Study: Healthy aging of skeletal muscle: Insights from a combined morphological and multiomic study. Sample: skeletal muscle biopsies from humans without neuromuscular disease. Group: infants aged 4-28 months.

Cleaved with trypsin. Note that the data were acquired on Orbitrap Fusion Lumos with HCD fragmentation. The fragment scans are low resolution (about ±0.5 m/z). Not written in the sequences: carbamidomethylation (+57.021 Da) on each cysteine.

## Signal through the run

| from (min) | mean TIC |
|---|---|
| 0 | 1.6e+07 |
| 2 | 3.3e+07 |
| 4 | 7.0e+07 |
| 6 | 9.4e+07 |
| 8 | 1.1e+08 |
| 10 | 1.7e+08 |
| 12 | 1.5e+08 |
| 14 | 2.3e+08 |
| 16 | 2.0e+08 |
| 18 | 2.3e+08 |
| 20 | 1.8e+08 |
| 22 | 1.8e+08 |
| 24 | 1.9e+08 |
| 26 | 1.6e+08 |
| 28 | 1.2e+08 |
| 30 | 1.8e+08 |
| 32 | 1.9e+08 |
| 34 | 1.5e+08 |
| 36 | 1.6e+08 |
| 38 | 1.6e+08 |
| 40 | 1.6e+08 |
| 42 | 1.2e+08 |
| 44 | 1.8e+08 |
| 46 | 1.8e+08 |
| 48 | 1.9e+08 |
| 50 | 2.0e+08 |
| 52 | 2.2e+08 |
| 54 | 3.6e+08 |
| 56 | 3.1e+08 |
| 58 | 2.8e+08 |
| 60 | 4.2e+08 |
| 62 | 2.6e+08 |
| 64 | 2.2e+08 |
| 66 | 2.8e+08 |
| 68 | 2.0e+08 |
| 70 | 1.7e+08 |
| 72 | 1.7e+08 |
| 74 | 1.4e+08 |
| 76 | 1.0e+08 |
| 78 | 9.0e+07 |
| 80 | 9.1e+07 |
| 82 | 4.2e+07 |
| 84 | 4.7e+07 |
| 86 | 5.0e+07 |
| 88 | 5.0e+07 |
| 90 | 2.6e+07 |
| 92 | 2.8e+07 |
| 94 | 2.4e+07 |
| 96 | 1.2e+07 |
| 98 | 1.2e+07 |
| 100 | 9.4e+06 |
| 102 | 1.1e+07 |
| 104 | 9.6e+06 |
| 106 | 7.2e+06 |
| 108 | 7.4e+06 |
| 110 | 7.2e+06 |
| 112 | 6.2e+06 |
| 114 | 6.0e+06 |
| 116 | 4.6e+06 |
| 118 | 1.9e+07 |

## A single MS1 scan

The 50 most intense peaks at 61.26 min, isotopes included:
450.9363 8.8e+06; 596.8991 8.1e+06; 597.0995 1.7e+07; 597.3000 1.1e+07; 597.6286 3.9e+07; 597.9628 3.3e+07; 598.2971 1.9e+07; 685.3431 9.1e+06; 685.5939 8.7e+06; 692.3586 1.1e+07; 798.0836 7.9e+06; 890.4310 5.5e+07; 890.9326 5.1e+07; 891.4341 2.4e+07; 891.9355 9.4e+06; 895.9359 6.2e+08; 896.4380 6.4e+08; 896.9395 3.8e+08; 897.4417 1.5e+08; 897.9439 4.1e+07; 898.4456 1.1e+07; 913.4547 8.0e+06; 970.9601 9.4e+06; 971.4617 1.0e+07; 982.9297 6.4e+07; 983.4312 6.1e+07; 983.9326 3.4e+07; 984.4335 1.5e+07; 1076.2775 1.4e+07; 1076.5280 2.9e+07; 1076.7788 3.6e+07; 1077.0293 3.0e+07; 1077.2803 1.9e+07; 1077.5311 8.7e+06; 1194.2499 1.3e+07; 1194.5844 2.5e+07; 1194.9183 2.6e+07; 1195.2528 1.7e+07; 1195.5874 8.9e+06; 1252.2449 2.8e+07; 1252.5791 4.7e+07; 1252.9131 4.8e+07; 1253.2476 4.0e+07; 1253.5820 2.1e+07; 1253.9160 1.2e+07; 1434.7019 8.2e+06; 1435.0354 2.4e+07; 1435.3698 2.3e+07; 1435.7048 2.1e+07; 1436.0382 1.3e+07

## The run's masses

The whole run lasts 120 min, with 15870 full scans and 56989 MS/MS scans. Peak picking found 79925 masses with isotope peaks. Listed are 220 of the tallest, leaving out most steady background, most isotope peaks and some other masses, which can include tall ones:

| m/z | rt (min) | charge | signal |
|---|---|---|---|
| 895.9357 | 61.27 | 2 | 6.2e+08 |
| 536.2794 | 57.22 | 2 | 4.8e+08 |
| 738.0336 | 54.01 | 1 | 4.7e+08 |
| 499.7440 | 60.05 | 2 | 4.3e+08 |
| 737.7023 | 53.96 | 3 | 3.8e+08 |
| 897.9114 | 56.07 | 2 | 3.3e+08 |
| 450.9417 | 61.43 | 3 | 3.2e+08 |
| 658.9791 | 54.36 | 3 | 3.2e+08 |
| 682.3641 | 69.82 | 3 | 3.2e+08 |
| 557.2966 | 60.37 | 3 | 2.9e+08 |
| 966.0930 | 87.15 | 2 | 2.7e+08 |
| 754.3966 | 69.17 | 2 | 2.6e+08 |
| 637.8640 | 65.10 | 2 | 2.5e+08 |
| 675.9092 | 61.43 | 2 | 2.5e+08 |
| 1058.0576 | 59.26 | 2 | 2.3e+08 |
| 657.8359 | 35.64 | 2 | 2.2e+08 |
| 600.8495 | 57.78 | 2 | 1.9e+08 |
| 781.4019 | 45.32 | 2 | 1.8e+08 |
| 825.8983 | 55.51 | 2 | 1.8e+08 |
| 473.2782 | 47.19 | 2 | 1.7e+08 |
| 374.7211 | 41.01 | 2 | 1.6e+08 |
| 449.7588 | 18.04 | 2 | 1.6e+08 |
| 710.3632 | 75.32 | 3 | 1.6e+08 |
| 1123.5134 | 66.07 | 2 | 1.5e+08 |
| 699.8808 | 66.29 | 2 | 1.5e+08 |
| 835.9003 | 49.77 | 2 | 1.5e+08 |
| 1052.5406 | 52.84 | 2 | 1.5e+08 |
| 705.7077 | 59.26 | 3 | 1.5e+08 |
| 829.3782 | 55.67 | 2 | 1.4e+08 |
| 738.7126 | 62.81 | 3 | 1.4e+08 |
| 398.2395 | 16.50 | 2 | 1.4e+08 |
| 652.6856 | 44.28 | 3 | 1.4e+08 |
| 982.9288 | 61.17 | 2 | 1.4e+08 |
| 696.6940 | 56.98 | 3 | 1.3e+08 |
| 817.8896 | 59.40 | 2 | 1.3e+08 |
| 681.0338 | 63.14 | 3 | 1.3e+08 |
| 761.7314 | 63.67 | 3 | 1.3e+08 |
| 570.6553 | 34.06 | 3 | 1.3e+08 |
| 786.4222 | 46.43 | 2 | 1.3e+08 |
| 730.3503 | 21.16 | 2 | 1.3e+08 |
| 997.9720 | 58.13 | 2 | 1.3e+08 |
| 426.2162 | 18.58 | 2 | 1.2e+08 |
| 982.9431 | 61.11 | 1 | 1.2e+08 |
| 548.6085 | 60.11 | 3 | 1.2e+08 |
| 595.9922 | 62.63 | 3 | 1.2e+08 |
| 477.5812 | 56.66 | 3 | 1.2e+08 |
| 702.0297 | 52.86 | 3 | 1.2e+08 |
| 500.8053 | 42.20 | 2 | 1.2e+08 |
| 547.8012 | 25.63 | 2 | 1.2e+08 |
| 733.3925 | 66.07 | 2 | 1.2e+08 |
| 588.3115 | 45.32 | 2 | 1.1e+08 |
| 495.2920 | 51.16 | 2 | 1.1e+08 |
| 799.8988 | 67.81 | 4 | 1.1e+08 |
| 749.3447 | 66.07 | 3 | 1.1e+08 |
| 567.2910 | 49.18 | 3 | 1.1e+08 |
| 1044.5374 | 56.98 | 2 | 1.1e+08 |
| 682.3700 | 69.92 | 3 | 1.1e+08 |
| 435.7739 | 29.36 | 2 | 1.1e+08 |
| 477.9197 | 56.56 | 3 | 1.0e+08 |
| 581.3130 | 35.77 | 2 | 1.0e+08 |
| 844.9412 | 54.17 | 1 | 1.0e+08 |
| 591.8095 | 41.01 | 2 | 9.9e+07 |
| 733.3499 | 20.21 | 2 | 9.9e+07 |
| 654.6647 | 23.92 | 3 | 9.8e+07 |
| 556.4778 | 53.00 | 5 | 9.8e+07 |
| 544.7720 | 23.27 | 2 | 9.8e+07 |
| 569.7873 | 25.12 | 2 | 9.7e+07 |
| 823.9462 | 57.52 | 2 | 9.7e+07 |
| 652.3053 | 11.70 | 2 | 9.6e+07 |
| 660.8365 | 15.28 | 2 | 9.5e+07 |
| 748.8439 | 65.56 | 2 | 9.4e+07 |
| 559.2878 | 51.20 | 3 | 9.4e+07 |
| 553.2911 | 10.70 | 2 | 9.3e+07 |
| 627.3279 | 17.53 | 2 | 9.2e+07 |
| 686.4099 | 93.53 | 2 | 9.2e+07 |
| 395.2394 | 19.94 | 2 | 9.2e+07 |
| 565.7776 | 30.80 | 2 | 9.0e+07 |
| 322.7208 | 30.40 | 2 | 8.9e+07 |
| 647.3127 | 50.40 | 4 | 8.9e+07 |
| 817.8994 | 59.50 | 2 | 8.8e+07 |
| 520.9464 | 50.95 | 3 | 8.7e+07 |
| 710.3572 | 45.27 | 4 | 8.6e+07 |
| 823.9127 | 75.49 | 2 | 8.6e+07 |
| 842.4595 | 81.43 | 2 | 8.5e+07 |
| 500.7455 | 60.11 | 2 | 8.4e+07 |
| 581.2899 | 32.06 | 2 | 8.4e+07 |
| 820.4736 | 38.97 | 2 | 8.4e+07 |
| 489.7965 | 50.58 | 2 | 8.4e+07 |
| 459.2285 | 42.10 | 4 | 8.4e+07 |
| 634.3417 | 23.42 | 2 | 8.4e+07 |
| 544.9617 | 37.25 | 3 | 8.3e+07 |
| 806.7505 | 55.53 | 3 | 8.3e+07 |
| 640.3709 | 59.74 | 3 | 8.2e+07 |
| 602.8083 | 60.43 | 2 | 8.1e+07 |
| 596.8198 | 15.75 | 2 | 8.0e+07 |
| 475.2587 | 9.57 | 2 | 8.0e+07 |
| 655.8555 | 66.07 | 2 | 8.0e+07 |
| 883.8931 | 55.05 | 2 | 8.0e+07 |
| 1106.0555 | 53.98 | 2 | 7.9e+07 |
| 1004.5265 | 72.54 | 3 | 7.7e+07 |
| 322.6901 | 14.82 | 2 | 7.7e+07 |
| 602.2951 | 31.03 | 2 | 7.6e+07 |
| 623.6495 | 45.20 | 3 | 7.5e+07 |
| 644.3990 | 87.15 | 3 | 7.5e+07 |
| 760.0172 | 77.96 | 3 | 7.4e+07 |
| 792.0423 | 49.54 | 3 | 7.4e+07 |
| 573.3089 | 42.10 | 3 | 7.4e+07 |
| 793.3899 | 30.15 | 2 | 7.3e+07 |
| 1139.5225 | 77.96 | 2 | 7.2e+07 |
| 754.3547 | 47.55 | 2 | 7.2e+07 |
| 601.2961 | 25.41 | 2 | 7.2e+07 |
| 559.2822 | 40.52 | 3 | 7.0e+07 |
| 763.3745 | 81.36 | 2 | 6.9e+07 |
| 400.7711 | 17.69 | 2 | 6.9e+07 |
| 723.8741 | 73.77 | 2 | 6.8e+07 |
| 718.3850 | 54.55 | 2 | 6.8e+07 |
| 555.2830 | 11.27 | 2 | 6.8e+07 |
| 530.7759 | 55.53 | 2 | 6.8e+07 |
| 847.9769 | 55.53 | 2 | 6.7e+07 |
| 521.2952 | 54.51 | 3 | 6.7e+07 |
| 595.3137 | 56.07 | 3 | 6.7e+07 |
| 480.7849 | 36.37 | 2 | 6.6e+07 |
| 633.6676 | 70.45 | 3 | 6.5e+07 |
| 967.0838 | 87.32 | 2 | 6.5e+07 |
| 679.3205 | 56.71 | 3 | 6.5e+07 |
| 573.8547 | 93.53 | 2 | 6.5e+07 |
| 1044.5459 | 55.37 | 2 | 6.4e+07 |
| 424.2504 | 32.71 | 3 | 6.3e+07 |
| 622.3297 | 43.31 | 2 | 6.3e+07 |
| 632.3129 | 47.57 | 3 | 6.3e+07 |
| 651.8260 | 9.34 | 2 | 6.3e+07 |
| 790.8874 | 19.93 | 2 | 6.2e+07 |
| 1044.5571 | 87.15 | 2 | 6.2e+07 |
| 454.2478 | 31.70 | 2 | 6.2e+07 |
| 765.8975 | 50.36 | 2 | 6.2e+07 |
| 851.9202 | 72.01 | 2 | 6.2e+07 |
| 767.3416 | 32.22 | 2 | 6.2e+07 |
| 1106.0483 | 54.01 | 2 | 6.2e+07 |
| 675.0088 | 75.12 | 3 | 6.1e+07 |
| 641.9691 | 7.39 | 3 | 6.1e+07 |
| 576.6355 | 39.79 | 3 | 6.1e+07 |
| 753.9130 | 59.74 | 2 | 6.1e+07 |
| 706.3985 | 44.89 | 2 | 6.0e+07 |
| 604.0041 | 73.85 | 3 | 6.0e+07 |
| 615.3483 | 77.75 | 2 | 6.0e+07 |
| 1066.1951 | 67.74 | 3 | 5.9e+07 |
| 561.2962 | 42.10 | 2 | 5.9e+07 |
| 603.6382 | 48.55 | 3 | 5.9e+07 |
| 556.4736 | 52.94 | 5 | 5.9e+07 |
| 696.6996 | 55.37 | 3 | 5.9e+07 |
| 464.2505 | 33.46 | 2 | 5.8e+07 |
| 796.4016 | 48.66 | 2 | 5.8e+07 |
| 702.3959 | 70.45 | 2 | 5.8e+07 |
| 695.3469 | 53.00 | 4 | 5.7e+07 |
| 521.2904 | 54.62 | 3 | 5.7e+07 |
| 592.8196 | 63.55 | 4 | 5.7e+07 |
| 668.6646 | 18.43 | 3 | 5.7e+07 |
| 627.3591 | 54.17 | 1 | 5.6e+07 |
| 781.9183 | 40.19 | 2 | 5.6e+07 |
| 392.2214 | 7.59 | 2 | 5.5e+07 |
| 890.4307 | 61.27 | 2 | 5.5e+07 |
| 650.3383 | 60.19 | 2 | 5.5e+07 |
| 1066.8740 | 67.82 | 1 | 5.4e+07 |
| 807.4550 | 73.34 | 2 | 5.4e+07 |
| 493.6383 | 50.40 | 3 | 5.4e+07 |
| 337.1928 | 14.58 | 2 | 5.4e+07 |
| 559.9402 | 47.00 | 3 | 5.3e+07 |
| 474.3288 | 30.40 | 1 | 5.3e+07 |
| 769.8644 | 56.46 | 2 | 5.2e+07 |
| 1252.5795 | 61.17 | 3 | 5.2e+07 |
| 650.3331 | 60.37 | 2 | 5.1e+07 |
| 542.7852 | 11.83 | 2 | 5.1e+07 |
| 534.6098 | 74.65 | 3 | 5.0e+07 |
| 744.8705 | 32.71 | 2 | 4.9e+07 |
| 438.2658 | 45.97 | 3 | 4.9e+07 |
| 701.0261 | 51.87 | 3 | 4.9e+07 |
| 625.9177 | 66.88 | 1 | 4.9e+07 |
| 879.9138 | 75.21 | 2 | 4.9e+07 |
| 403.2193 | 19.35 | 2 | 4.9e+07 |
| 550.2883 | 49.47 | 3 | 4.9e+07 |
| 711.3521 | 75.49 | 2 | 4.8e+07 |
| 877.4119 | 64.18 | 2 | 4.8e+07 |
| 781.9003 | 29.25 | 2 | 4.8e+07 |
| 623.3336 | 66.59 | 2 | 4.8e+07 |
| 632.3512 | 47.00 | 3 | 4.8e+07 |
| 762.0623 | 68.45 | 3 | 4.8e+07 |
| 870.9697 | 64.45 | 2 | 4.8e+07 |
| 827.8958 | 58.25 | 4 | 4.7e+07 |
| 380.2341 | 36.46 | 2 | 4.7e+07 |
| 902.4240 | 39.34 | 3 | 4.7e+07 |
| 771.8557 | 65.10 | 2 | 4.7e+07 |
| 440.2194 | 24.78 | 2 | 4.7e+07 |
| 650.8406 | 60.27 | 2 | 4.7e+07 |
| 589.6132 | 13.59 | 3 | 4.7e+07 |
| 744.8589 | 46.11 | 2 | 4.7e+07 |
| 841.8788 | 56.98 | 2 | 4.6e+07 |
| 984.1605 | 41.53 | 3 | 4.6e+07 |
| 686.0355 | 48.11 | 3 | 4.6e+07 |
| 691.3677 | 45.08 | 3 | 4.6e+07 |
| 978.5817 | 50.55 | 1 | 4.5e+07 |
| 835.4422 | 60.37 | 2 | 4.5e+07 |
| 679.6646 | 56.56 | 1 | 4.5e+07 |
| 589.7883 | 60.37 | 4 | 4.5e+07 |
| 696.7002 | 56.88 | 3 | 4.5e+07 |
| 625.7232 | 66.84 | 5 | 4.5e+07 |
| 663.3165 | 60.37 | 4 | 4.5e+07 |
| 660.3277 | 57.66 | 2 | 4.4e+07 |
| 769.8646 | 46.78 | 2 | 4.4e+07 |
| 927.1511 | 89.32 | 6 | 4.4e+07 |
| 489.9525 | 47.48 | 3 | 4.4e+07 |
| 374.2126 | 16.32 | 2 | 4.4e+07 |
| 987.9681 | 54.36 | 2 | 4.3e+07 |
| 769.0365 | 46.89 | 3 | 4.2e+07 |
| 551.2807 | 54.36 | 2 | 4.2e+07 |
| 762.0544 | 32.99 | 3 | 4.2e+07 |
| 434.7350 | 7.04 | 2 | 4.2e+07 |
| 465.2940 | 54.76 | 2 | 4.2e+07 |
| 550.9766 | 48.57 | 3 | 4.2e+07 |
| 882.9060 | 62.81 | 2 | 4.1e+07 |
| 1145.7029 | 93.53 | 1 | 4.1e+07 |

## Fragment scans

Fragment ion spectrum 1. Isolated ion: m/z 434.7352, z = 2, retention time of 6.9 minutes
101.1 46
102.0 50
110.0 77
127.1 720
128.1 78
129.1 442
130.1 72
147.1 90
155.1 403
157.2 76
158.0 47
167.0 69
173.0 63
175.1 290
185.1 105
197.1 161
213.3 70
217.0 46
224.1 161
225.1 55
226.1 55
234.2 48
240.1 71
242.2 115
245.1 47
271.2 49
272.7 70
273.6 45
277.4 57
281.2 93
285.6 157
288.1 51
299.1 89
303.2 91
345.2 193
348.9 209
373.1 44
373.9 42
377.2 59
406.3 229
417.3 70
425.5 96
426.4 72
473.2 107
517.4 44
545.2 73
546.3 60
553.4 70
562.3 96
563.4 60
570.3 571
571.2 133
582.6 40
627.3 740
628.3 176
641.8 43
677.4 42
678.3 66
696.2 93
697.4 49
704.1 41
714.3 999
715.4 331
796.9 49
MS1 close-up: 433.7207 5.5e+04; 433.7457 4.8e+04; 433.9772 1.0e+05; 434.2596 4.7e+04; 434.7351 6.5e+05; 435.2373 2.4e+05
Assignments: 175.1 (y(1) +R) | 288.1 (y(2) +I) | 345.2 (y(3) +G) | 473.2 (y(4) +Q) | 570.3 (y(5) +P) | 285.6 (y(5)++) | 627.3 (y(6) +G) | 714.3 (y(7) +S) | 406.3 (y(8)++ +P) | 155.1 (b(2) +GP) | 242.2 (b(3) +S) | 299.1 (b(4) +G) | 348.9 (y(7)-H2O++) | 224.1 (b(3)-H2O) | 281.2 (b(4)-H2O) | 677.4 (b(8)-NH3) | 127.1 (a(2)) | 425.5 (parent-H2O++) | 571.2 (y(5) isotope) | 628.3 (y(6) isotope) | 715.4 (y(7) isotope)
Suggested sequence: GPSGPQGIR
Match probability: 0.99

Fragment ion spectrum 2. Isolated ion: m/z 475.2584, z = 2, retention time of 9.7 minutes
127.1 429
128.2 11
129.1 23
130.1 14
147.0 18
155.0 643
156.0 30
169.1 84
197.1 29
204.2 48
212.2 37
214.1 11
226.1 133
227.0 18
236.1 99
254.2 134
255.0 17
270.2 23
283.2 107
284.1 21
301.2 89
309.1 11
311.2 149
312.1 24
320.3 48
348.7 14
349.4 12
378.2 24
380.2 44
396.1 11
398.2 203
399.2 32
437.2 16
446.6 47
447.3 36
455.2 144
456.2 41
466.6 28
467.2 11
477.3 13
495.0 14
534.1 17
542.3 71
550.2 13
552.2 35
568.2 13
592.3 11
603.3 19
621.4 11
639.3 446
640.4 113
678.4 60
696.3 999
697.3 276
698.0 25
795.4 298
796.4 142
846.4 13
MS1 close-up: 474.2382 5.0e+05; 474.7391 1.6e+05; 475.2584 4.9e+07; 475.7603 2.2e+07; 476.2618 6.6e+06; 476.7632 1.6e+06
Assignments: 204.2 (y(2) +GK) | 301.2 (y(3) +P) | 398.2 (y(4) +P) | 455.2 (y(5) +G) | 542.3 (y(6) +S) | 639.3 (y(7) +P) | 320.3 (y(7)++) | 696.3 (y(8) +G) | 795.4 (y(9) +V) | 446.6 (y(10)++ +P) | 155.0 (b(2) +GP) | 254.2 (b(3) +V) | 311.2 (b(4) +G) | 552.2 (b(7) +PSG) | 129.1 (y(1)-H2O) | 678.4 (y(8)-H2O) | 236.1 (b(3)-H2O) | 127.1 (a(2)) | 226.1 (a(3)) | 283.2 (a(4) or y(3)-H2O) | 399.2 (y(4) isotope) | 456.2 (y(5) isotope) | 640.4 (y(7) isotope) | 697.3 (y(8) isotope) | 796.4 (y(9) isotope)
Suggested sequence: GPVGPSGPPGK
Match probability: 0.99

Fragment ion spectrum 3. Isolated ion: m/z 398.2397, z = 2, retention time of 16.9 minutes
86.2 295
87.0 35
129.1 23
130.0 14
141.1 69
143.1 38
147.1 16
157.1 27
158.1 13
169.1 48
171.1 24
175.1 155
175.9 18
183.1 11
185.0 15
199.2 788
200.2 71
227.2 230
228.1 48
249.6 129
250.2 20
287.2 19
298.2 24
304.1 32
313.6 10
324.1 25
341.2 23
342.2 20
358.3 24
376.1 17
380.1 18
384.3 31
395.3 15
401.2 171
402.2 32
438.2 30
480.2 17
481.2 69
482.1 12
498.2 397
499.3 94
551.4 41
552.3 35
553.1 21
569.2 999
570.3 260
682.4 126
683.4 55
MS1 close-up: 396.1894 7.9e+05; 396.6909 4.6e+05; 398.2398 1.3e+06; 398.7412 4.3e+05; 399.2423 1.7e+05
Assignments: 175.1 (y(1) +R) | 304.1 (y(2) +E) | 401.2 (y(3) +P) | 498.2 (y(4) +P) | 249.6 (y(4)++) | 569.2 (y(5) +A) | 682.4 (y(6) +I) | 227.2 (b(2) +II) | 298.2 (b(3) +A) | 157.1 (y(1)-H2O) | 481.2 (y(4)-NH3) | 199.2 (a(2)) | 402.2 (y(3) isotope) | 482.1 (y(4)-NH3 isotope) | 499.3 (y(4) isotope) | 570.3 (y(5) isotope) | 683.4 (y(6) isotope)
Suggested sequence: IIAPPER
Match probability: 0.99

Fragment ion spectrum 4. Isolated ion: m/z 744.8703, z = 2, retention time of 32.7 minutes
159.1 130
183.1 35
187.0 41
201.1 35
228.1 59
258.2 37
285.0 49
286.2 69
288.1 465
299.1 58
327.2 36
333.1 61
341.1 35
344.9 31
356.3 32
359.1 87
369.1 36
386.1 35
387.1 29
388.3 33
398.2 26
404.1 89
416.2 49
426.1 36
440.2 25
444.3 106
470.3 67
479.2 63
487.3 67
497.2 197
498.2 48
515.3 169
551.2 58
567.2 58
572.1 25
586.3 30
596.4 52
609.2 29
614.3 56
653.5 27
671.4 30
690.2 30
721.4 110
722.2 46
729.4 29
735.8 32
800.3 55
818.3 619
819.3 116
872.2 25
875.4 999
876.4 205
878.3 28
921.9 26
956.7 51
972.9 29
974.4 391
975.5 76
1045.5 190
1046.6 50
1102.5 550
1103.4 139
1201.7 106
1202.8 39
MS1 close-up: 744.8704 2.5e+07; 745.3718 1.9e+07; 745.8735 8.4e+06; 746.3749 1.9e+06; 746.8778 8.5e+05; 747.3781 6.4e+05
Assignments: 875.4 (y(6)) | 974.4 (y(7) +V) | 1102.5 (y(8) +K) | 515.3 (b(4)) | 614.3 (b(5) +V) | 800.3 (b(6) +W) | 671.4 (y(5)-H2O) | 369.1 (b(3)-H2O) | 497.2 (b(4)-H2O) | 359.1 (a(3)) | 487.3 (a(4)) | 586.3 (a(5)) | 159.1 (imm W) | 876.4 (y(6) isotope) | 975.5 (y(7) isotope) | 1103.4 (y(8) isotope)
Suggested sequence: QEEKVWRQEEK
Match probability: 0.85

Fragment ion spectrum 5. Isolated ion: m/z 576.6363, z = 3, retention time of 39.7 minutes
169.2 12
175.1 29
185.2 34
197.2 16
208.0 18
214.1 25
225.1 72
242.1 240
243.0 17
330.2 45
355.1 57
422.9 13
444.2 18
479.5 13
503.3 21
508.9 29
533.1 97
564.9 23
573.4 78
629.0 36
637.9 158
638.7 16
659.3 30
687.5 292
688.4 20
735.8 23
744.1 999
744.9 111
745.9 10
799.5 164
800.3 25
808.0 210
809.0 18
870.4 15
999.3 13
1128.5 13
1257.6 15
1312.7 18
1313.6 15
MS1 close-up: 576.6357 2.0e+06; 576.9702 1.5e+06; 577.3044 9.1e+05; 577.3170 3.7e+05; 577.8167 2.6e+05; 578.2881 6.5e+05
Assignments: 175.1 (y(1) +R) | 503.3 (y(4) +AQE) | 659.3 (y(5) +R) | 330.2 (y(5)++) | 508.9 (y(8)++ +ELD) | 573.4 (y(9)++ +E) | 637.9 (y(10)++ +E) | 687.5 (y(11)++ +V) | 744.1 (y(12)++ +L) | 808.0 (y(13)++ +Q) | 242.1 (b(2) +IQ) | 355.1 (b(3) +L) | 629.0 (y(10)-H2O++) | 533.1 (y(13)-H2O+++) | 225.1 (b(2)-NH3) | 214.1 (a(2))
Suggested sequence: IQLVEEELDRAQER
Match probability: 0.99

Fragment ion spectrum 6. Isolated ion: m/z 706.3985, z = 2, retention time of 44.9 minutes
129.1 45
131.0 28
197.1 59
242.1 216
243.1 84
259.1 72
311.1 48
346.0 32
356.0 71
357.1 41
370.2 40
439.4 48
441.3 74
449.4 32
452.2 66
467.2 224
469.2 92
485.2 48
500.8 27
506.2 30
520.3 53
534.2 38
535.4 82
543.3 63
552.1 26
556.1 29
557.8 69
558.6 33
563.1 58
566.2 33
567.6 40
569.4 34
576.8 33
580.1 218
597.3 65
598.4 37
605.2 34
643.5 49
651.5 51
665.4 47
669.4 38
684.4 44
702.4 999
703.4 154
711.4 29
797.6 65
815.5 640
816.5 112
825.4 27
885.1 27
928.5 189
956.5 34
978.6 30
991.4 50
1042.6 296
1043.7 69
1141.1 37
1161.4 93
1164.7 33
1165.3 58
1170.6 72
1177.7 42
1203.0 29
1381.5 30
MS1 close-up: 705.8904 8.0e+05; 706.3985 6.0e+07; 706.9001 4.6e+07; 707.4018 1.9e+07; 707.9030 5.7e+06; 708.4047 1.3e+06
Assignments: 534.2 (y(6)) | 702.4 (y(8) +PA) | 815.5 (y(9) +I) | 928.5 (y(10) +I) | 1042.6 (y(11) +N) | 1170.6 (y(12) +Q) | 242.1 (b(3) +GAL) | 370.2 (b(4) +Q) | 597.3 (b(6) +NI) | 684.4 (y(8)-H2O) | 467.2 (b(5)-NH3) | 1177.7 (b(13)-NH3) | 569.4 (a(6)) | 703.4 (y(8) isotope) | 816.5 (y(9) isotope) | 1043.7 (y(11) isotope)
Suggested sequence: GALQNIIPASTGAAK
Match probability: 0.99

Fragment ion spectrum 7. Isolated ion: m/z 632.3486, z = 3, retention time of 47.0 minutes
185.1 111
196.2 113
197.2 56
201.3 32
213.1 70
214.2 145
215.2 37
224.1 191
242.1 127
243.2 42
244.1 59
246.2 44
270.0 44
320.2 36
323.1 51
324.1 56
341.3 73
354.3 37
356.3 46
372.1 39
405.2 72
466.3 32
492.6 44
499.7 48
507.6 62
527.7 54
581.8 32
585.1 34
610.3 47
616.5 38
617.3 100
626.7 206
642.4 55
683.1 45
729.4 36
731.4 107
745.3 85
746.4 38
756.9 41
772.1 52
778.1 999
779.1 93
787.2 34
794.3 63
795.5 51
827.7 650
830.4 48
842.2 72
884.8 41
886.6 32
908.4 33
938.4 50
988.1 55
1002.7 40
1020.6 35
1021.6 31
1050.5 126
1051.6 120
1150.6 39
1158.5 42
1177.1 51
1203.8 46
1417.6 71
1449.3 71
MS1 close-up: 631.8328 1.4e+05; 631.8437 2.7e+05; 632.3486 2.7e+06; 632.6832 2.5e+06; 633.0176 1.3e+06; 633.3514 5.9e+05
Assignments: 246.2 (y(2) +AR) | 617.3 (y(5) +EEL) | 745.3 (y(6) +Q) | 729.4 (y(12)++) | 778.1 (y(13)++ +P) | 827.7 (y(14)++ +V) | 242.1 (b(2) +QL) | 354.3 (b(6)++) | 1150.6 (b(10)) | 224.1 (b(2)-H2O) | 323.1 (b(3)-H2O) | 324.1 (b(3)-NH3) | 214.2 (a(2)) | 626.7 (parent-H2O+++) | 746.4 (y(6) isotope)
Suggested sequence: QLVPIRDQSLQEELAR
Match probability: 0.90

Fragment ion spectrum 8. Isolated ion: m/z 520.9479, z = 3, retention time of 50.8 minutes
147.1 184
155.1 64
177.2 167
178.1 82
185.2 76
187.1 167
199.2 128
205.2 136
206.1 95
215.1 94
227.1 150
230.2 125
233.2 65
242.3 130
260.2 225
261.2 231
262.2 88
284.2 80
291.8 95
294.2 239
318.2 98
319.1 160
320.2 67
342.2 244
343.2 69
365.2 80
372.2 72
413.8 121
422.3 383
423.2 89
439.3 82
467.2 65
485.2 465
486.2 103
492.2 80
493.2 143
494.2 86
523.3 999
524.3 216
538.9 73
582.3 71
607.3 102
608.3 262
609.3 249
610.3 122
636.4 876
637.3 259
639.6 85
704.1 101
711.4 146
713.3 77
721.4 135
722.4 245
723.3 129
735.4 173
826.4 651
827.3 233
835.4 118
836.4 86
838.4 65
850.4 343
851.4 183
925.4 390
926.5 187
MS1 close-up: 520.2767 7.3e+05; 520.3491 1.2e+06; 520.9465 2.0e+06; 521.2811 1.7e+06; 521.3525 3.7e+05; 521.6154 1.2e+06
Assignments: 147.1 (y(1) +K) | 294.2 (y(2) +F) | 365.2 (y(3) +A) | 422.3 (y(4) +G) | 523.3 (y(5) +T) | 636.4 (y(6) +I) | 735.4 (y(7) +V) | 850.4 (y(8) +D) | 538.9 (y(10)++ +PE) | 242.3 (b(2) +LK) | 485.2 (b(5) +GAD) | 582.3 (b(6) +P) | 291.8 (b(6)++) | 711.4 (b(7) +E) | 826.4 (b(8) +D) | 413.8 (b(8)++) | 925.4 (b(9) +V) | 467.2 (b(5)-H2O) | 423.2 (y(4) isotope) | 486.2 (b(5) isotope) | 524.3 (y(5) isotope) | 637.3 (y(6) isotope) | 827.3 (b(8) isotope) | 851.4 (y(8) isotope) | 926.5 (b(9) isotope)
Suggested sequence: LKGADPEDVITGAFK
Match probability: 0.99

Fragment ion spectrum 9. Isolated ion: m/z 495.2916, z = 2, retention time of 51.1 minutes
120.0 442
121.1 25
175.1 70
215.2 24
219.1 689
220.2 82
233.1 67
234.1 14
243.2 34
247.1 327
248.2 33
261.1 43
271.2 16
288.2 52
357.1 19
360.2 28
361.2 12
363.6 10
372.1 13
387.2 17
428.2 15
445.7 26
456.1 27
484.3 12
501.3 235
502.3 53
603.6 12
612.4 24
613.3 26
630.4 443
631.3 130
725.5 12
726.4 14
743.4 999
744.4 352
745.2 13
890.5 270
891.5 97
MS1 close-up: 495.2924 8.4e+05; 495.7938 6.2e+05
Assignments: 175.1 (y(1) +R) | 288.2 (y(2) +I) | 501.3 (y(4) +NV) | 630.4 (y(5) +E) | 743.4 (y(6) +L) | 890.5 (y(7) +F) | 445.7 (y(7)++) | 247.1 (b(2) +VF) | 360.2 (b(3) +L) | 612.4 (y(5)-H2O) | 613.3 (y(5)-NH3) | 725.5 (y(6)-H2O) | 219.1 (a(2)) | 120.0 (imm F) | 502.3 (y(4) isotope) | 631.3 (y(5) isotope) | 744.4 (y(6) isotope) | 891.5 (y(7) isotope)
Suggested sequence: VFLENVIR
Match probability: 0.99

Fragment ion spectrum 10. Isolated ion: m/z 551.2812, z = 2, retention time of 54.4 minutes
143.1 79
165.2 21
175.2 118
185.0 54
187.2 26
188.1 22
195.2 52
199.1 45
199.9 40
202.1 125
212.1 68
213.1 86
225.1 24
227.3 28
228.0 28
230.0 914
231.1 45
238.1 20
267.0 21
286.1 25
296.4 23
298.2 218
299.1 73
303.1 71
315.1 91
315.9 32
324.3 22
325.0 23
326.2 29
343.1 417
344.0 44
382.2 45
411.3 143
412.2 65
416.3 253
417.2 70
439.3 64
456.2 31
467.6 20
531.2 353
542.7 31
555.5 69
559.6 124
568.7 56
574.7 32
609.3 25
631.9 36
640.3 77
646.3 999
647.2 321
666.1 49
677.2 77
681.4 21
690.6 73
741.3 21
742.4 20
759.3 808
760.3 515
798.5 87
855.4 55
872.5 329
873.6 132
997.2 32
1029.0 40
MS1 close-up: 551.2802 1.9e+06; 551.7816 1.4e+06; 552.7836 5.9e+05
Assignments: 175.2 (y(1) +R) | 303.1 (y(2) +Q) | 416.3 (y(3) +L) | 531.2 (y(4) +D) | 646.3 (y(5) +D) | 759.3 (y(6) +L) | 872.5 (y(7) +L) | 230.0 (b(2) +DN) | 343.1 (b(3) +L) | 456.2 (b(4) +L) | 741.3 (y(6)-H2O) | 855.4 (y(7)-NH3) | 212.1 (b(2)-H2O) | 213.1 (b(2)-NH3) | 326.2 (b(3)-NH3) | 439.3 (b(4)-NH3) | 202.1 (a(2)) | 315.1 (a(3)) | 417.2 (y(3) isotope) | 647.2 (y(5) isotope) | 760.3 (y(6) isotope) | 873.6 (y(7) isotope)
Suggested sequence: DNLLDDLQR
Match probability: 0.99

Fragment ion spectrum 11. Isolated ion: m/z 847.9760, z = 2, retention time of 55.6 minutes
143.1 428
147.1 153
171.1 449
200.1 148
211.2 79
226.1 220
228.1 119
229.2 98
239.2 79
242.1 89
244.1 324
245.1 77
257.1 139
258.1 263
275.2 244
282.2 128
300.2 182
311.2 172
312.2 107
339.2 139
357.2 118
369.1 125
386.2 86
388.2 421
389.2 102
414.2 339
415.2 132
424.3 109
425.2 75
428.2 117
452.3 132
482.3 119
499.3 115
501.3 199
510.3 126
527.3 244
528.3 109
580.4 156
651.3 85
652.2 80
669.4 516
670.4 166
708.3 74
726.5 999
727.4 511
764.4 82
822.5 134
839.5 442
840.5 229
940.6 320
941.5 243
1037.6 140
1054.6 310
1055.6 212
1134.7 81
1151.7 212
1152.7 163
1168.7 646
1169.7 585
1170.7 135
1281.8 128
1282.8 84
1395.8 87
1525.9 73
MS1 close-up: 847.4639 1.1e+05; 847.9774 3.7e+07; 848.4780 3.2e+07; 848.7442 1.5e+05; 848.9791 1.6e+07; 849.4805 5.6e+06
Assignments: 147.1 (y(1) +K) | 275.2 (y(2) +Q) | 388.2 (y(3) +L) | 501.3 (y(4) +L) | 669.4 (y(6) +PA) | 726.5 (y(7) +G) | 839.5 (y(8) +L) | 940.6 (y(9) +T) | 1054.6 (y(10) +N) | 1168.7 (y(11) +N) | 1281.8 (y(12) +I) | 1395.8 (y(13) +N) | 171.1 (b(2) +AV) | 300.2 (b(3) +E) | 414.2 (b(4) +N) | 527.3 (b(5) +I) | 257.1 (y(2)-H2O) | 258.1 (y(2)-NH3) | 822.5 (y(8)-NH3) | 1037.6 (y(10)-NH3) | 1151.7 (y(11)-NH3) | 282.2 (b(3)-H2O) | 510.3 (b(5)-NH3) | 143.1 (a(2)) | 386.2 (a(4)) | 499.3 (a(5)) | 389.2 (y(3) isotope) | 415.2 (b(4) isotope) | 528.3 (b(5) isotope) | 670.4 (y(6) isotope) | 727.4 (y(7) isotope) | 840.5 (y(8) isotope) | 941.5 (y(9) isotope) | 1055.6 (y(10) isotope) | 1152.7 (y(11)-NH3 isotope) | 1169.7 (y(11) isotope) | 1282.8 (y(12) isotope)
Suggested sequence: AVENINNTLGPALLQK
Match probability: 0.99

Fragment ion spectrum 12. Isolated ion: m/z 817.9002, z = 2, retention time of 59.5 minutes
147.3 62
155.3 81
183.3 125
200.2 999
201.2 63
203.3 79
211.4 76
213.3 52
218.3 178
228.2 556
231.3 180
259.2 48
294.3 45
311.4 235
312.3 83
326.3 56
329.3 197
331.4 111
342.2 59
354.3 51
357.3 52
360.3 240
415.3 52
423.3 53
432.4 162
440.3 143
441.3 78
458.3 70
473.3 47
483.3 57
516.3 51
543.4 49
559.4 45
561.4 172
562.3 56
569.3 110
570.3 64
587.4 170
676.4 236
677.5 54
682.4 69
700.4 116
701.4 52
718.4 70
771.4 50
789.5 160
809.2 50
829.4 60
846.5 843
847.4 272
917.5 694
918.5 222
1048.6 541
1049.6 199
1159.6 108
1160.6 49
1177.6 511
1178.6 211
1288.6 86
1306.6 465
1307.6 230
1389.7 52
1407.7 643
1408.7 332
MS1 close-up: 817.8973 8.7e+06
Assignments: 147.3 (y(1) +K) | 218.3 (y(2) +A) | 331.4 (y(3) +I) | 432.4 (y(4) +T) | 561.4 (y(5) +E) | 676.4 (y(6) +D) | 789.5 (y(7) +L) | 917.5 (y(9) +AG) | 1048.6 (y(10) +M) | 1177.6 (y(11) +E) | 1306.6 (y(12) +E) | 1407.7 (y(13) +T) | 228.2 (b(2) +NL) | 329.3 (b(3) +T) | 458.3 (b(4) +E) | 587.4 (b(5) +E) | 718.4 (b(6) +M) | 415.3 (y(4)-NH3) | 543.4 (y(5)-H2O) | 1159.6 (y(11)-H2O) | 1288.6 (y(12)-H2O) | 311.4 (b(3)-H2O) | 440.3 (b(4)-H2O) | 569.3 (b(5)-H2O) | 700.4 (b(6)-H2O) | 200.2 (a(2)) | 559.4 (a(5)) | 846.5 (y(8) or b(8)) | 809.2 (parent-H2O++) | 562.3 (y(5) isotope) | 677.5 (y(6) isotope) | 918.5 (y(9) isotope) | 1049.6 (y(10) isotope) | 1178.6 (y(11) isotope) | 1307.6 (y(12) isotope) | 1408.7 (y(13) isotope)
Suggested sequence: NLTEEMAGLDETIAK
Match probability: 0.99

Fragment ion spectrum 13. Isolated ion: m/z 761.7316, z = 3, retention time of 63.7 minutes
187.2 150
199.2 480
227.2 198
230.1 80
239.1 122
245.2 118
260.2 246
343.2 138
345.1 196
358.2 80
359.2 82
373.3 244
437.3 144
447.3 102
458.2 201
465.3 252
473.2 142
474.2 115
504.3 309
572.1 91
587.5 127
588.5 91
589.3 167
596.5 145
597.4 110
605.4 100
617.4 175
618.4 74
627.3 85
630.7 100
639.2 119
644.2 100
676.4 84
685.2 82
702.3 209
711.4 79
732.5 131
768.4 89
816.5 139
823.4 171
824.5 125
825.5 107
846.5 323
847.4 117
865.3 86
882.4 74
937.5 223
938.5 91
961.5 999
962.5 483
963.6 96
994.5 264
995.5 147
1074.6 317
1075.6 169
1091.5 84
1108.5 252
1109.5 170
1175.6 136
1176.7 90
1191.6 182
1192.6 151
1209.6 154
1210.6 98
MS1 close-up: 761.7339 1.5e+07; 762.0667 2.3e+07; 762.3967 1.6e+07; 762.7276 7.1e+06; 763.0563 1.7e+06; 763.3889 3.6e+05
Assignments: 260.2 (y(2) +IK) | 373.3 (y(3) +L) | 187.2 (y(3)++) | 504.3 (y(4) +M) | 617.4 (y(5) +I) | 732.5 (y(6) +D) | 846.5 (y(7) +N) | 961.5 (y(8) +D) | 1074.6 (y(9) +L) | 1175.6 (y(10) +T) | 227.2 (b(2) +II) | 465.3 (b(4) +TH) | 676.4 (b(6) +PN) | 823.4 (b(7) +F) | 937.5 (b(8) +N) | 994.5 (b(9) +G) | 1108.5 (b(10) +N) | 1209.6 (b(11) +T) | 605.4 (b(11)++) | 447.3 (b(4)-H2O) | 1191.6 (b(11)-H2O) | 596.5 (b(11)-H2O++) | 882.4 (b(16)-NH3++) | 199.2 (a(2)) | 437.3 (a(4)) | 618.4 (y(5) isotope) | 847.4 (y(7) isotope) | 938.5 (b(8) isotope) | 962.5 (y(8) isotope) | 995.5 (b(9) isotope) | 1075.6 (y(9) isotope) | 1109.5 (b(10) isotope) | 1176.7 (y(10) isotope) | 1192.6 (b(11)-H2O isotope) | 1210.6 (b(11) isotope)
Suggested sequence: IITHPNFNGNTLDNDIMLIK
Match probability: 0.99

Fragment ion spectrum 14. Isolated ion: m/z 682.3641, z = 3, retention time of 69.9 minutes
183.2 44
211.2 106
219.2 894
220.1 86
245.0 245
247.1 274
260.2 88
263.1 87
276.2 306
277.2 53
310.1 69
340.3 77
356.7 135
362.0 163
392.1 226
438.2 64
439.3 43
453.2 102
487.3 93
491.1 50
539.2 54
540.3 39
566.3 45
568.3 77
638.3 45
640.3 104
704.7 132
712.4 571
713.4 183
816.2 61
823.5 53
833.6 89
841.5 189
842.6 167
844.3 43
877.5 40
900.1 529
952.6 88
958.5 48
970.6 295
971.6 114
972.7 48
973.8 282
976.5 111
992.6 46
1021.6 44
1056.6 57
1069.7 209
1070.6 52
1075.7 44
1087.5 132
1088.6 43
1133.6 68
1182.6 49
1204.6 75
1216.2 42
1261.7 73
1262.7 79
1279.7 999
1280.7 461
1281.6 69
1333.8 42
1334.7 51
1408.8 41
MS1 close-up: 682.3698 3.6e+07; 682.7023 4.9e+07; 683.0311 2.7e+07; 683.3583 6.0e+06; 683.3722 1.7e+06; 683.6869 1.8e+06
Assignments: 260.2 (y(2) +IK) | 487.3 (y(4) +NL) | 712.4 (y(6) +PQ) | 356.7 (y(6)++) | 841.5 (y(7) +E) | 970.6 (y(8) +E) | 1069.7 (y(9) +V) | 1182.6 (y(10) +L) | 1279.7 (y(11) +P) | 640.3 (y(11)++) | 704.7 (y(12)++ +K) | 900.1 (y(15)++ +DEF) | 973.8 (y(16)++ +F) | 247.1 (b(2) +VF) | 491.1 (b(4) +DE) | 638.3 (b(5) +F) | 976.5 (b(8) +KPL) | 1075.7 (b(9) +V) | 1204.6 (b(10) +E) | 1333.8 (b(11) +E) | 823.5 (y(7)-H2O) | 1262.7 (y(11)-NH3) | 833.6 (y(14)-H2O++) | 958.5 (b(8)-H2O) | 219.2 (a(2)) | 713.4 (y(6) isotope) | 971.6 (y(8) isotope) | 1070.6 (y(9) isotope) | 1280.7 (y(11) isotope)
Suggested sequence: VFDEFKPLVEEPQNLIK
Match probability: 0.90

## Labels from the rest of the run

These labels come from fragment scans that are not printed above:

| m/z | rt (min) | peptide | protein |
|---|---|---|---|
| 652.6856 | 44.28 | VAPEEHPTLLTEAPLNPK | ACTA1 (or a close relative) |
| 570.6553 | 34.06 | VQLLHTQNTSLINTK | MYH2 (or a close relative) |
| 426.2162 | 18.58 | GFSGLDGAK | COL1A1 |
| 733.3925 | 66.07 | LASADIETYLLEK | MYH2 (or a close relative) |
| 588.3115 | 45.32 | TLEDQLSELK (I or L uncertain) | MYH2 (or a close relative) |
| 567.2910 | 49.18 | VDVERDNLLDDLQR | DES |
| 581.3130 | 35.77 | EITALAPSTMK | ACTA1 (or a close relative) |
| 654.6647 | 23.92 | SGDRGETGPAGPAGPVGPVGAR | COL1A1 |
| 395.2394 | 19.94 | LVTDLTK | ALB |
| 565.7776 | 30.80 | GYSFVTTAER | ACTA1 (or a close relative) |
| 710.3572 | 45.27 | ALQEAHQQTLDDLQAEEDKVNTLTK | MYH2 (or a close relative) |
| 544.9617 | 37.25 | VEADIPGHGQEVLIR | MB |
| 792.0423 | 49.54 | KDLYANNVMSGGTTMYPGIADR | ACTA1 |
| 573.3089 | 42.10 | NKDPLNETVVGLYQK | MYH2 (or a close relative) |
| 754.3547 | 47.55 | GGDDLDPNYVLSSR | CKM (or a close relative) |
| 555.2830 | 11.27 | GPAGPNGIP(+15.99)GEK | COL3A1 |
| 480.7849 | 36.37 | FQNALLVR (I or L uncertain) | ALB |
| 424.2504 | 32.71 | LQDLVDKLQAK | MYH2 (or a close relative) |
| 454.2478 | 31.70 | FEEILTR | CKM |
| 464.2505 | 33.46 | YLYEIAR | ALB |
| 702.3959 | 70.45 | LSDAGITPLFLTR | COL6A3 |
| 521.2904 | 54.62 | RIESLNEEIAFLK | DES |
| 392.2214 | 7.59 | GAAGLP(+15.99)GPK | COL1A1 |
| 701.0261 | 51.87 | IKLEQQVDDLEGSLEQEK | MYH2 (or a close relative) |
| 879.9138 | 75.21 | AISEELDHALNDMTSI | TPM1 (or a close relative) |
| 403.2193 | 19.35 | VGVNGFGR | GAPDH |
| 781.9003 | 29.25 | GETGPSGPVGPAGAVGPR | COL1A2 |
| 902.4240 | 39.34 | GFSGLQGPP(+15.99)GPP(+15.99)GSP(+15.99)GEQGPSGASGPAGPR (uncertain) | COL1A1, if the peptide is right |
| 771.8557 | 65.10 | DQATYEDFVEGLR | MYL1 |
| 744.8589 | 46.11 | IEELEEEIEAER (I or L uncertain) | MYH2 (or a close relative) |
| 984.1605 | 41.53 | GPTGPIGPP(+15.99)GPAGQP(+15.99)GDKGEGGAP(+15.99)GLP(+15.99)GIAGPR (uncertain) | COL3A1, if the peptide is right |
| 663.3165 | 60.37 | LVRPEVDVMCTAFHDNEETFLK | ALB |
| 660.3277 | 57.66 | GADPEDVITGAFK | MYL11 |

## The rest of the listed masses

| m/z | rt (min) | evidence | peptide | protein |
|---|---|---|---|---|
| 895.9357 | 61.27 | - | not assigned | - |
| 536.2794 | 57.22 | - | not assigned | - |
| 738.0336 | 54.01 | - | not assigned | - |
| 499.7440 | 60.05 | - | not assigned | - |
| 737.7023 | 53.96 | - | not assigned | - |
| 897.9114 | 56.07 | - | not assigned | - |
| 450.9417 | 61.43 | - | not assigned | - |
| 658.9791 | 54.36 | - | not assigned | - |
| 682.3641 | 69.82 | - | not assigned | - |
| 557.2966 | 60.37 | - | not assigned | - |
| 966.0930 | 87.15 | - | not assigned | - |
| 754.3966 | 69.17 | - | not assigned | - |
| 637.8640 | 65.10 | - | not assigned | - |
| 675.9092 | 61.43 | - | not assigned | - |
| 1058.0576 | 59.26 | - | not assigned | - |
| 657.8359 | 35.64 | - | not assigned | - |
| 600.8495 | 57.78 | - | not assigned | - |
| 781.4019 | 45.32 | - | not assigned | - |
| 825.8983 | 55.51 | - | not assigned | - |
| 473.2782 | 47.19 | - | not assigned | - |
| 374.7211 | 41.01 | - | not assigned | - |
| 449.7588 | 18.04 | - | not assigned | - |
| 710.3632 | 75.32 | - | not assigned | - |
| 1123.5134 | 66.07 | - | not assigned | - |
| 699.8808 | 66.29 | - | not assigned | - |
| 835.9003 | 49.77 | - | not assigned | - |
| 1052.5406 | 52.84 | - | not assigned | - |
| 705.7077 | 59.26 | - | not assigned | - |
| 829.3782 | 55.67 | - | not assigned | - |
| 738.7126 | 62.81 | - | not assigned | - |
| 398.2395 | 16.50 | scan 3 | IIAPPER | ACTA1 (or a close relative) |
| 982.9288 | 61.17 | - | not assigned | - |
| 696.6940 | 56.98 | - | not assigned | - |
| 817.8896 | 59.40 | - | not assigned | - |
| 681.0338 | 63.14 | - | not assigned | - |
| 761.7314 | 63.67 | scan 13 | IITHPNFNGNTLDNDIMLIK | Trypsin (P00761) of Sus scrofa, a contaminant |
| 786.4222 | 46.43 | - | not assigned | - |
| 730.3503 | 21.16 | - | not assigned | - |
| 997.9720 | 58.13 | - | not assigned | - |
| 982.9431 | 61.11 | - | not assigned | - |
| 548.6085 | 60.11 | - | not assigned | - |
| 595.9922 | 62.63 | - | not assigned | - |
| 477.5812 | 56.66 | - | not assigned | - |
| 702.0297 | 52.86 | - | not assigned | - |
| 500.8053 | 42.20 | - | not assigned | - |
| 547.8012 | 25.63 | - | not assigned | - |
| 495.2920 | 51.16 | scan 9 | VFLENVIR | H4C1 |
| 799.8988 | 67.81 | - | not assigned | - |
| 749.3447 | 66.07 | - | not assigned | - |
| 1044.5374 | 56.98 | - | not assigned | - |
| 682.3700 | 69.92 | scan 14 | VFDEFKPLVEEPQNLIK | ALB |
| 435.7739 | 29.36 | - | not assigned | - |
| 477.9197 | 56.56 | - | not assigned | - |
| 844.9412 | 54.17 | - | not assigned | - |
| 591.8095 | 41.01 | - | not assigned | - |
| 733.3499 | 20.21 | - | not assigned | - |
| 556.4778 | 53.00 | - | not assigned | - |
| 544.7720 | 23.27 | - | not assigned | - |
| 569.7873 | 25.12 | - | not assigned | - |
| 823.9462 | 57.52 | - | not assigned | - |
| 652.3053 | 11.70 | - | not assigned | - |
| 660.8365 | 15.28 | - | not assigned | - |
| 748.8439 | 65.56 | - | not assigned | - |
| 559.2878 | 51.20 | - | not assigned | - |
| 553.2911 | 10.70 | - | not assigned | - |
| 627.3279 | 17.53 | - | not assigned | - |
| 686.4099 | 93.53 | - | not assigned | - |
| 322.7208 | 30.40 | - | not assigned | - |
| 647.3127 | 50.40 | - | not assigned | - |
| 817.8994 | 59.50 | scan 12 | NLTEEMAGLDETIAK | MYH2 (or a close relative) |
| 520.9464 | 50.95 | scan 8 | LKGADPEDVITGAFK | MYL11 |
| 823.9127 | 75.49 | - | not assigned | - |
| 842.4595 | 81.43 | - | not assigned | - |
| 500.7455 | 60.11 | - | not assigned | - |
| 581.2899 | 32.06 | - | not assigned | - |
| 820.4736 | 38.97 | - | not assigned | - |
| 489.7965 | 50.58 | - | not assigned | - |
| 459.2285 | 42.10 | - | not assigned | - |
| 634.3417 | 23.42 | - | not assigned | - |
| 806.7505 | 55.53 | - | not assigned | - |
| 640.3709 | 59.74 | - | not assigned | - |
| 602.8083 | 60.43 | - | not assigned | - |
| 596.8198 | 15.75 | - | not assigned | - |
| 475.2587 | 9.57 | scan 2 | GPVGPSGPPGK | COL3A1 |
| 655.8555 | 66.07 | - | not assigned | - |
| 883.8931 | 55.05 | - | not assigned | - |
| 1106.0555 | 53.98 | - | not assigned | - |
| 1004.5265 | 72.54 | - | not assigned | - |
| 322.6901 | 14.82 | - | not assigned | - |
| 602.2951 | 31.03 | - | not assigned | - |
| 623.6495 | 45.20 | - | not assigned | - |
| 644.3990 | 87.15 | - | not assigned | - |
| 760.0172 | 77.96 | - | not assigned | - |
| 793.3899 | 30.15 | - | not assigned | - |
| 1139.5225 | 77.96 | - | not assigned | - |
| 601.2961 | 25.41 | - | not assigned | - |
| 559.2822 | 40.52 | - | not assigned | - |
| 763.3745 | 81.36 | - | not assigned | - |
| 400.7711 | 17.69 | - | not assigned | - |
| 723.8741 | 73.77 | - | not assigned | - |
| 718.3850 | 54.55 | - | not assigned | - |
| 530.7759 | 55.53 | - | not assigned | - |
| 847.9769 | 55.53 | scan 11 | AVENINNTLGPALLQK | ENO3 |
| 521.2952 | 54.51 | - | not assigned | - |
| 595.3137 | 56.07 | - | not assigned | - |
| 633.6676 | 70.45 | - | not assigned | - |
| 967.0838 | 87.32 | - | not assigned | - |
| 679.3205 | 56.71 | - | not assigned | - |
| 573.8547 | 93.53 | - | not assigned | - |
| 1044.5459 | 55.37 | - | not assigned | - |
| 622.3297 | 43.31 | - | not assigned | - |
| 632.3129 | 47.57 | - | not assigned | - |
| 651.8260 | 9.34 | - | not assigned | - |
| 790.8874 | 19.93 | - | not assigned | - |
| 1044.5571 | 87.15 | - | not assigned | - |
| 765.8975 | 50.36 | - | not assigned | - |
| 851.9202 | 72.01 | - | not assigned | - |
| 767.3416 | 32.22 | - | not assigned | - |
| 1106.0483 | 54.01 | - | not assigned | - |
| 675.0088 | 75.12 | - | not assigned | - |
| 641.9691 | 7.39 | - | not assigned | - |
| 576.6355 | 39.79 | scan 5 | IQLVEEELDRAQER | TPM1 (or a close relative) |
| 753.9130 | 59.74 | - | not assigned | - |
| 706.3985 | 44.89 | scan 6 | GALQNIIPASTGAAK | GAPDH |
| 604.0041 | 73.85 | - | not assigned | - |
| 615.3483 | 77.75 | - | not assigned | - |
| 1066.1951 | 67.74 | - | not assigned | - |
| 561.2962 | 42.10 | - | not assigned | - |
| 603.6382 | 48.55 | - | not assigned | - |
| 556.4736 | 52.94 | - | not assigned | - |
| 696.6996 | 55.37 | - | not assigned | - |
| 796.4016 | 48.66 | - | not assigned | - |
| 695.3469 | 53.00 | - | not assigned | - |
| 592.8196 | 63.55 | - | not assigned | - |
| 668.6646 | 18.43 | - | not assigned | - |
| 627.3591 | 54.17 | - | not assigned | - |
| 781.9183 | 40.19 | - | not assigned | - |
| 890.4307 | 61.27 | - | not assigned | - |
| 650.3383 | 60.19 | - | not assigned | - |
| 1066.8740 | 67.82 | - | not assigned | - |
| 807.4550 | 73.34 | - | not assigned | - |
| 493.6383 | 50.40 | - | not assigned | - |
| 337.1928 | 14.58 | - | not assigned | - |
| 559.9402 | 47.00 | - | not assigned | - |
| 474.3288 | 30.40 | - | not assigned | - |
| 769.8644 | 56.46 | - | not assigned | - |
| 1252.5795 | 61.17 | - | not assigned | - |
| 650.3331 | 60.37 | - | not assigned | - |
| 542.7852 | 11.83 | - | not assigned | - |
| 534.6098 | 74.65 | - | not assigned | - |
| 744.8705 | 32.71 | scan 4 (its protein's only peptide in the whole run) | QEEKVWRQEEK | GOLGA6L1 (or a close relative) (rests on one peptide) |
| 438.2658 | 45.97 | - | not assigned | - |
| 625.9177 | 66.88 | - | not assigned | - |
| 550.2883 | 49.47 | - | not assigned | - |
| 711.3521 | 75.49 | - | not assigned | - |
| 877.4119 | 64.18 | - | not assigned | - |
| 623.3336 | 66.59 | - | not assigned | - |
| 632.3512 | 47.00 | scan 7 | QLVPIRDQSLQEELAR | ACTN2 |
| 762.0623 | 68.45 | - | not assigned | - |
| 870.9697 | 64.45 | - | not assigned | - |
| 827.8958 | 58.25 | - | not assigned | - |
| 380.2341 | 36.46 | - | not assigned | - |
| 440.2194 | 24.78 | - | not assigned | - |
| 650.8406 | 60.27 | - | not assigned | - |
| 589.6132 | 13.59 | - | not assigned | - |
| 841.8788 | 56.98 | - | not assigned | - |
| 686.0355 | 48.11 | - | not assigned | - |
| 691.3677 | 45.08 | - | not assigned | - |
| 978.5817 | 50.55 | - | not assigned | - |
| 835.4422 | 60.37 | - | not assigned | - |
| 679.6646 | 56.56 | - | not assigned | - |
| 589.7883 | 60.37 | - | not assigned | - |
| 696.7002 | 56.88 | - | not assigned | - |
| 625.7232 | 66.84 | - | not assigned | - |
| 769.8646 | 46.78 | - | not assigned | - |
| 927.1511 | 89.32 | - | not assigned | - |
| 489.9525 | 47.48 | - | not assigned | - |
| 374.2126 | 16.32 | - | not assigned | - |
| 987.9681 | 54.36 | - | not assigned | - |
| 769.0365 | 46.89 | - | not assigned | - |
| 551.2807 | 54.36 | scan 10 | DNLLDDLQR | DES |
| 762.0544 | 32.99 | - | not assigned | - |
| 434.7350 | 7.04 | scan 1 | GPSGPQGIR | COL1A2 |
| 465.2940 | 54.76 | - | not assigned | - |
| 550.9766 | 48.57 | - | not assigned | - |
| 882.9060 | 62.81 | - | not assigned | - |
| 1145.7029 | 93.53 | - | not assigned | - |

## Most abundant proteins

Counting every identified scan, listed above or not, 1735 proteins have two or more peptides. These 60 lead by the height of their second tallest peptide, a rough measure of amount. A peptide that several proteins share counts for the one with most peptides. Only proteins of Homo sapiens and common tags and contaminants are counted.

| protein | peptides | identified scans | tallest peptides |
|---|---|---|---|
| Trypsin (P00761, Sus scrofa), a common contaminant | 14 | 89 | 4.1e+08 2.2e+08 1.6e+08 |
| Actin, alpha skeletal muscle (ACTA1, P68133) | 71 | 336 | 3.3e+08 1.7e+08 1.4e+08 |
| Hemoglobin subunit beta (HBB, P68871) | 33 | 158 | 2.5e+08 1.4e+08 9.8e+07 |
| Myosin-2 (MYH2, Q9UKX2) | 233 | 660 | 1.3e+08 1.2e+08 1.1e+08 |
| Albumin (ALB, P02768) | 76 | 325 | 3.7e+08 1.1e+08 1.1e+08 |
| Collagen alpha-1(I) chain (COL1A1, P02452) | 48 | 135 | 1.2e+08 9.8e+07 8.4e+07 |
| Creatine kinase M-type (CKM, P06732) | 47 | 183 | 3.3e+08 8.3e+07 7.2e+07 |
| Collagen alpha-1(III) chain (COL3A1, P02461) | 43 | 125 | 8.0e+07 6.8e+07 4.6e+07 |
| Hemoglobin subunit alpha (HBA1, P69905) | 25 | 134 | 1.4e+08 6.7e+07 4.0e+07 |
| Glyceraldehyde-3-phosphate dehydrogenase (GAPDH, P04406) | 51 | 182 | 6.0e+07 5.9e+07 4.9e+07 |
| Desmin (DES, P17661) | 70 | 191 | 1.1e+08 5.7e+07 4.2e+07 |
| Histone H4 (H4C1, P62805) | 13 | 41 | 1.1e+08 5.3e+07 3.4e+07 |
| Tropomyosin alpha-1 chain (TPM1, P09493) | 39 | 81 | 6.1e+07 4.9e+07 3.7e+07 |
| Collagen alpha-2(I) chain (COL1A2, P08123) | 40 | 74 | 5.7e+07 4.8e+07 4.2e+07 |
| Myosin light chain 1/3, skeletal muscle isoform (MYL1, P05976) | 29 | 63 | 1.4e+08 4.7e+07 2.7e+07 |
| Myosin regulatory light chain 11 (MYL11, Q96A32) | 31 | 81 | 8.7e+07 4.4e+07 1.5e+07 |
| ADP/ATP translocase 1 (SLC25A4, P12235) | 29 | 70 | 9.0e+07 3.9e+07 3.1e+07 |
| ATP synthase F(1) complex subunit beta, mitochondrial (ATP5F1B, P06576) | 34 | 121 | 8.2e+07 3.7e+07 1.9e+07 |
| Myosin-7 (MYH7, P12883) | 152 | 317 | 4.0e+07 3.6e+07 2.7e+07 |
| Histone H2A type 1-B/E (H2AC4, P04908) (or a close relative) | 10 | 19 | 4.2e+07 3.5e+07 4.3e+06 |
| Fructose-bisphosphate aldolase A (ALDOA, P04075) | 44 | 132 | 1.6e+08 3.3e+07 2.9e+07 |
| Histone H2B type 3-B (H2BC26, Q8N257) (or a close relative) | 5 | 31 | 2.0e+08 3.3e+07 7.6e+06 |
| Myosin-1 (MYH1, P12882) | 68 | 147 | 3.3e+07 3.2e+07 2.1e+07 |
| Alpha-actinin-2 (ACTN2, P35609) | 87 | 206 | 4.8e+07 3.1e+07 2.8e+07 |
| Pyruvate kinase PKM (PKM, P14618) | 54 | 122 | 3.2e+07 3.0e+07 2.0e+07 |
| Carbonic anhydrase 3 (CA3, P07451) | 23 | 77 | 3.8e+07 3.0e+07 2.0e+07 |
| Sarcoplasmic/endoplasmic reticulum calcium ATPase 1 (ATP2A1, O14983) | 57 | 101 | 3.1e+07 2.8e+07 2.2e+07 |
| Triosephosphate isomerase (TPI1, P60174) | 24 | 53 | 3.0e+07 2.4e+07 1.1e+07 |
| Filamin-C (FLNC, Q14315) | 154 | 244 | 2.8e+07 2.2e+07 8.5e+06 |
| ATP synthase F(1) complex subunit alpha, mitochondrial (ATP5F1A, P25705) | 40 | 92 | 2.2e+07 2.2e+07 2.1e+07 |
| Collagen alpha-1(VI) chain (COL6A1, P12109) | 33 | 73 | 3.0e+07 2.2e+07 1.3e+07 |
| Alpha-crystallin B chain (CRYAB, P02511) | 20 | 69 | 2.6e+07 2.2e+07 2.0e+07 |
| Isoform 1 of Four and a half LIM domains protein 1 (FHL1, Q13642-1) (or a close relative) | 16 | 34 | 3.7e+07 2.2e+07 1.7e+07 |
| Beta-enolase (ENO3, P13929) | 35 | 86 | 6.7e+07 2.1e+07 1.0e+07 |
| Calsequestrin-2 (CASQ2, O14958) | 36 | 85 | 2.4e+07 2.1e+07 1.6e+07 |
| Non-selective voltage-gated ion channel VDAC1 (VDAC1, P21796) | 18 | 34 | 2.5e+07 2.1e+07 4.4e+06 |
| Immunoglobulin gamma-1 heavy chain (P0DOX5) (or a close relative) | 11 | 39 | 2.1e+07 2.0e+07 9.4e+06 |
| Vimentin (VIM, P08670) | 50 | 86 | 2.1e+07 1.8e+07 1.2e+07 |
| Malate dehydrogenase, mitochondrial (MDH2, P40926) | 20 | 53 | 3.3e+07 1.8e+07 1.4e+07 |
| Isocitrate dehydrogenase [NADP], mitochondrial (IDH2, P48735) | 31 | 63 | 3.0e+07 1.7e+07 7.1e+06 |
| Collagen alpha-3(VI) chain (COL6A3, P12111) | 140 | 246 | 5.8e+07 1.5e+07 9.1e+06 |
| Creatine kinase S-type, mitochondrial (CKMT2, P17540) | 24 | 84 | 1.8e+07 1.5e+07 1.4e+07 |
| Histone H3.3 (H3-3A, P84243) | 6 | 14 | 3.2e+07 1.5e+07 1.3e+07 |
| Myoglobin (MB, P02144) | 27 | 192 | 8.3e+07 1.4e+07 1.3e+07 |
| Glycogen phosphorylase, muscle form (PYGM, P11217) | 65 | 119 | 2.5e+07 1.3e+07 1.2e+07 |
| ATP-dependent 6-phosphofructokinase, muscle type (PFKM, P08237) | 40 | 81 | 4.1e+07 1.3e+07 1.2e+07 |
| Alpha-1-antitrypsin (SERPINA1, P01009) | 27 | 52 | 3.9e+07 1.3e+07 9.1e+06 |
| Immunoglobulin heavy constant gamma 2 (IGHG2, P01859) | 17 | 37 | 1.8e+07 1.3e+07 9.9e+06 |
| Decorin (DCN, P07585) | 22 | 48 | 3.0e+07 1.2e+07 7.8e+06 |
| Tropomyosin beta chain (TPM2, P07951) | 20 | 39 | 3.0e+07 1.2e+07 1.0e+07 |
| Peroxiredoxin-1 (PRDX1, Q06830) | 17 | 33 | 1.6e+07 1.2e+07 7.1e+06 |
| Heat shock protein HSP 90-beta (HSP90AB1, P08238) | 34 | 49 | 2.7e+07 1.1e+07 6.4e+06 |
| Troponin I, fast skeletal muscle (TNNI2, P48788) | 12 | 16 | 2.4e+07 1.1e+07 6.9e+06 |
| Aldehyde dehydrogenase X, mitochondrial (ALDH1B1, P30837) | 31 | 52 | 1.4e+07 1.0e+07 9.5e+06 |
| Elongation factor 1-alpha 2 (EEF1A2, Q05639) | 25 | 49 | 1.1e+07 1.0e+07 9.3e+06 |
| Glycogenin-1 (GYG1, P46976) | 12 | 21 | 1.9e+07 1.0e+07 7.8e+06 |
| Very long-chain specific acyl-CoA dehydrogenase, mitochondrial (ACADVL, P49748) | 35 | 54 | 1.4e+07 9.8e+06 5.6e+06 |
| Myosin regulatory light chain 2, ventricular/cardiac muscle isoform (MYL2, P10916) | 20 | 47 | 2.8e+07 9.7e+06 6.4e+06 |
| Annexin A5 (ANXA5, P08758) | 25 | 38 | 9.5e+06 9.4e+06 6.1e+06 |
| Prelamin-A/C (LMNA, P02545) | 37 | 47 | 1.0e+07 9.2e+06 7.7e+06 |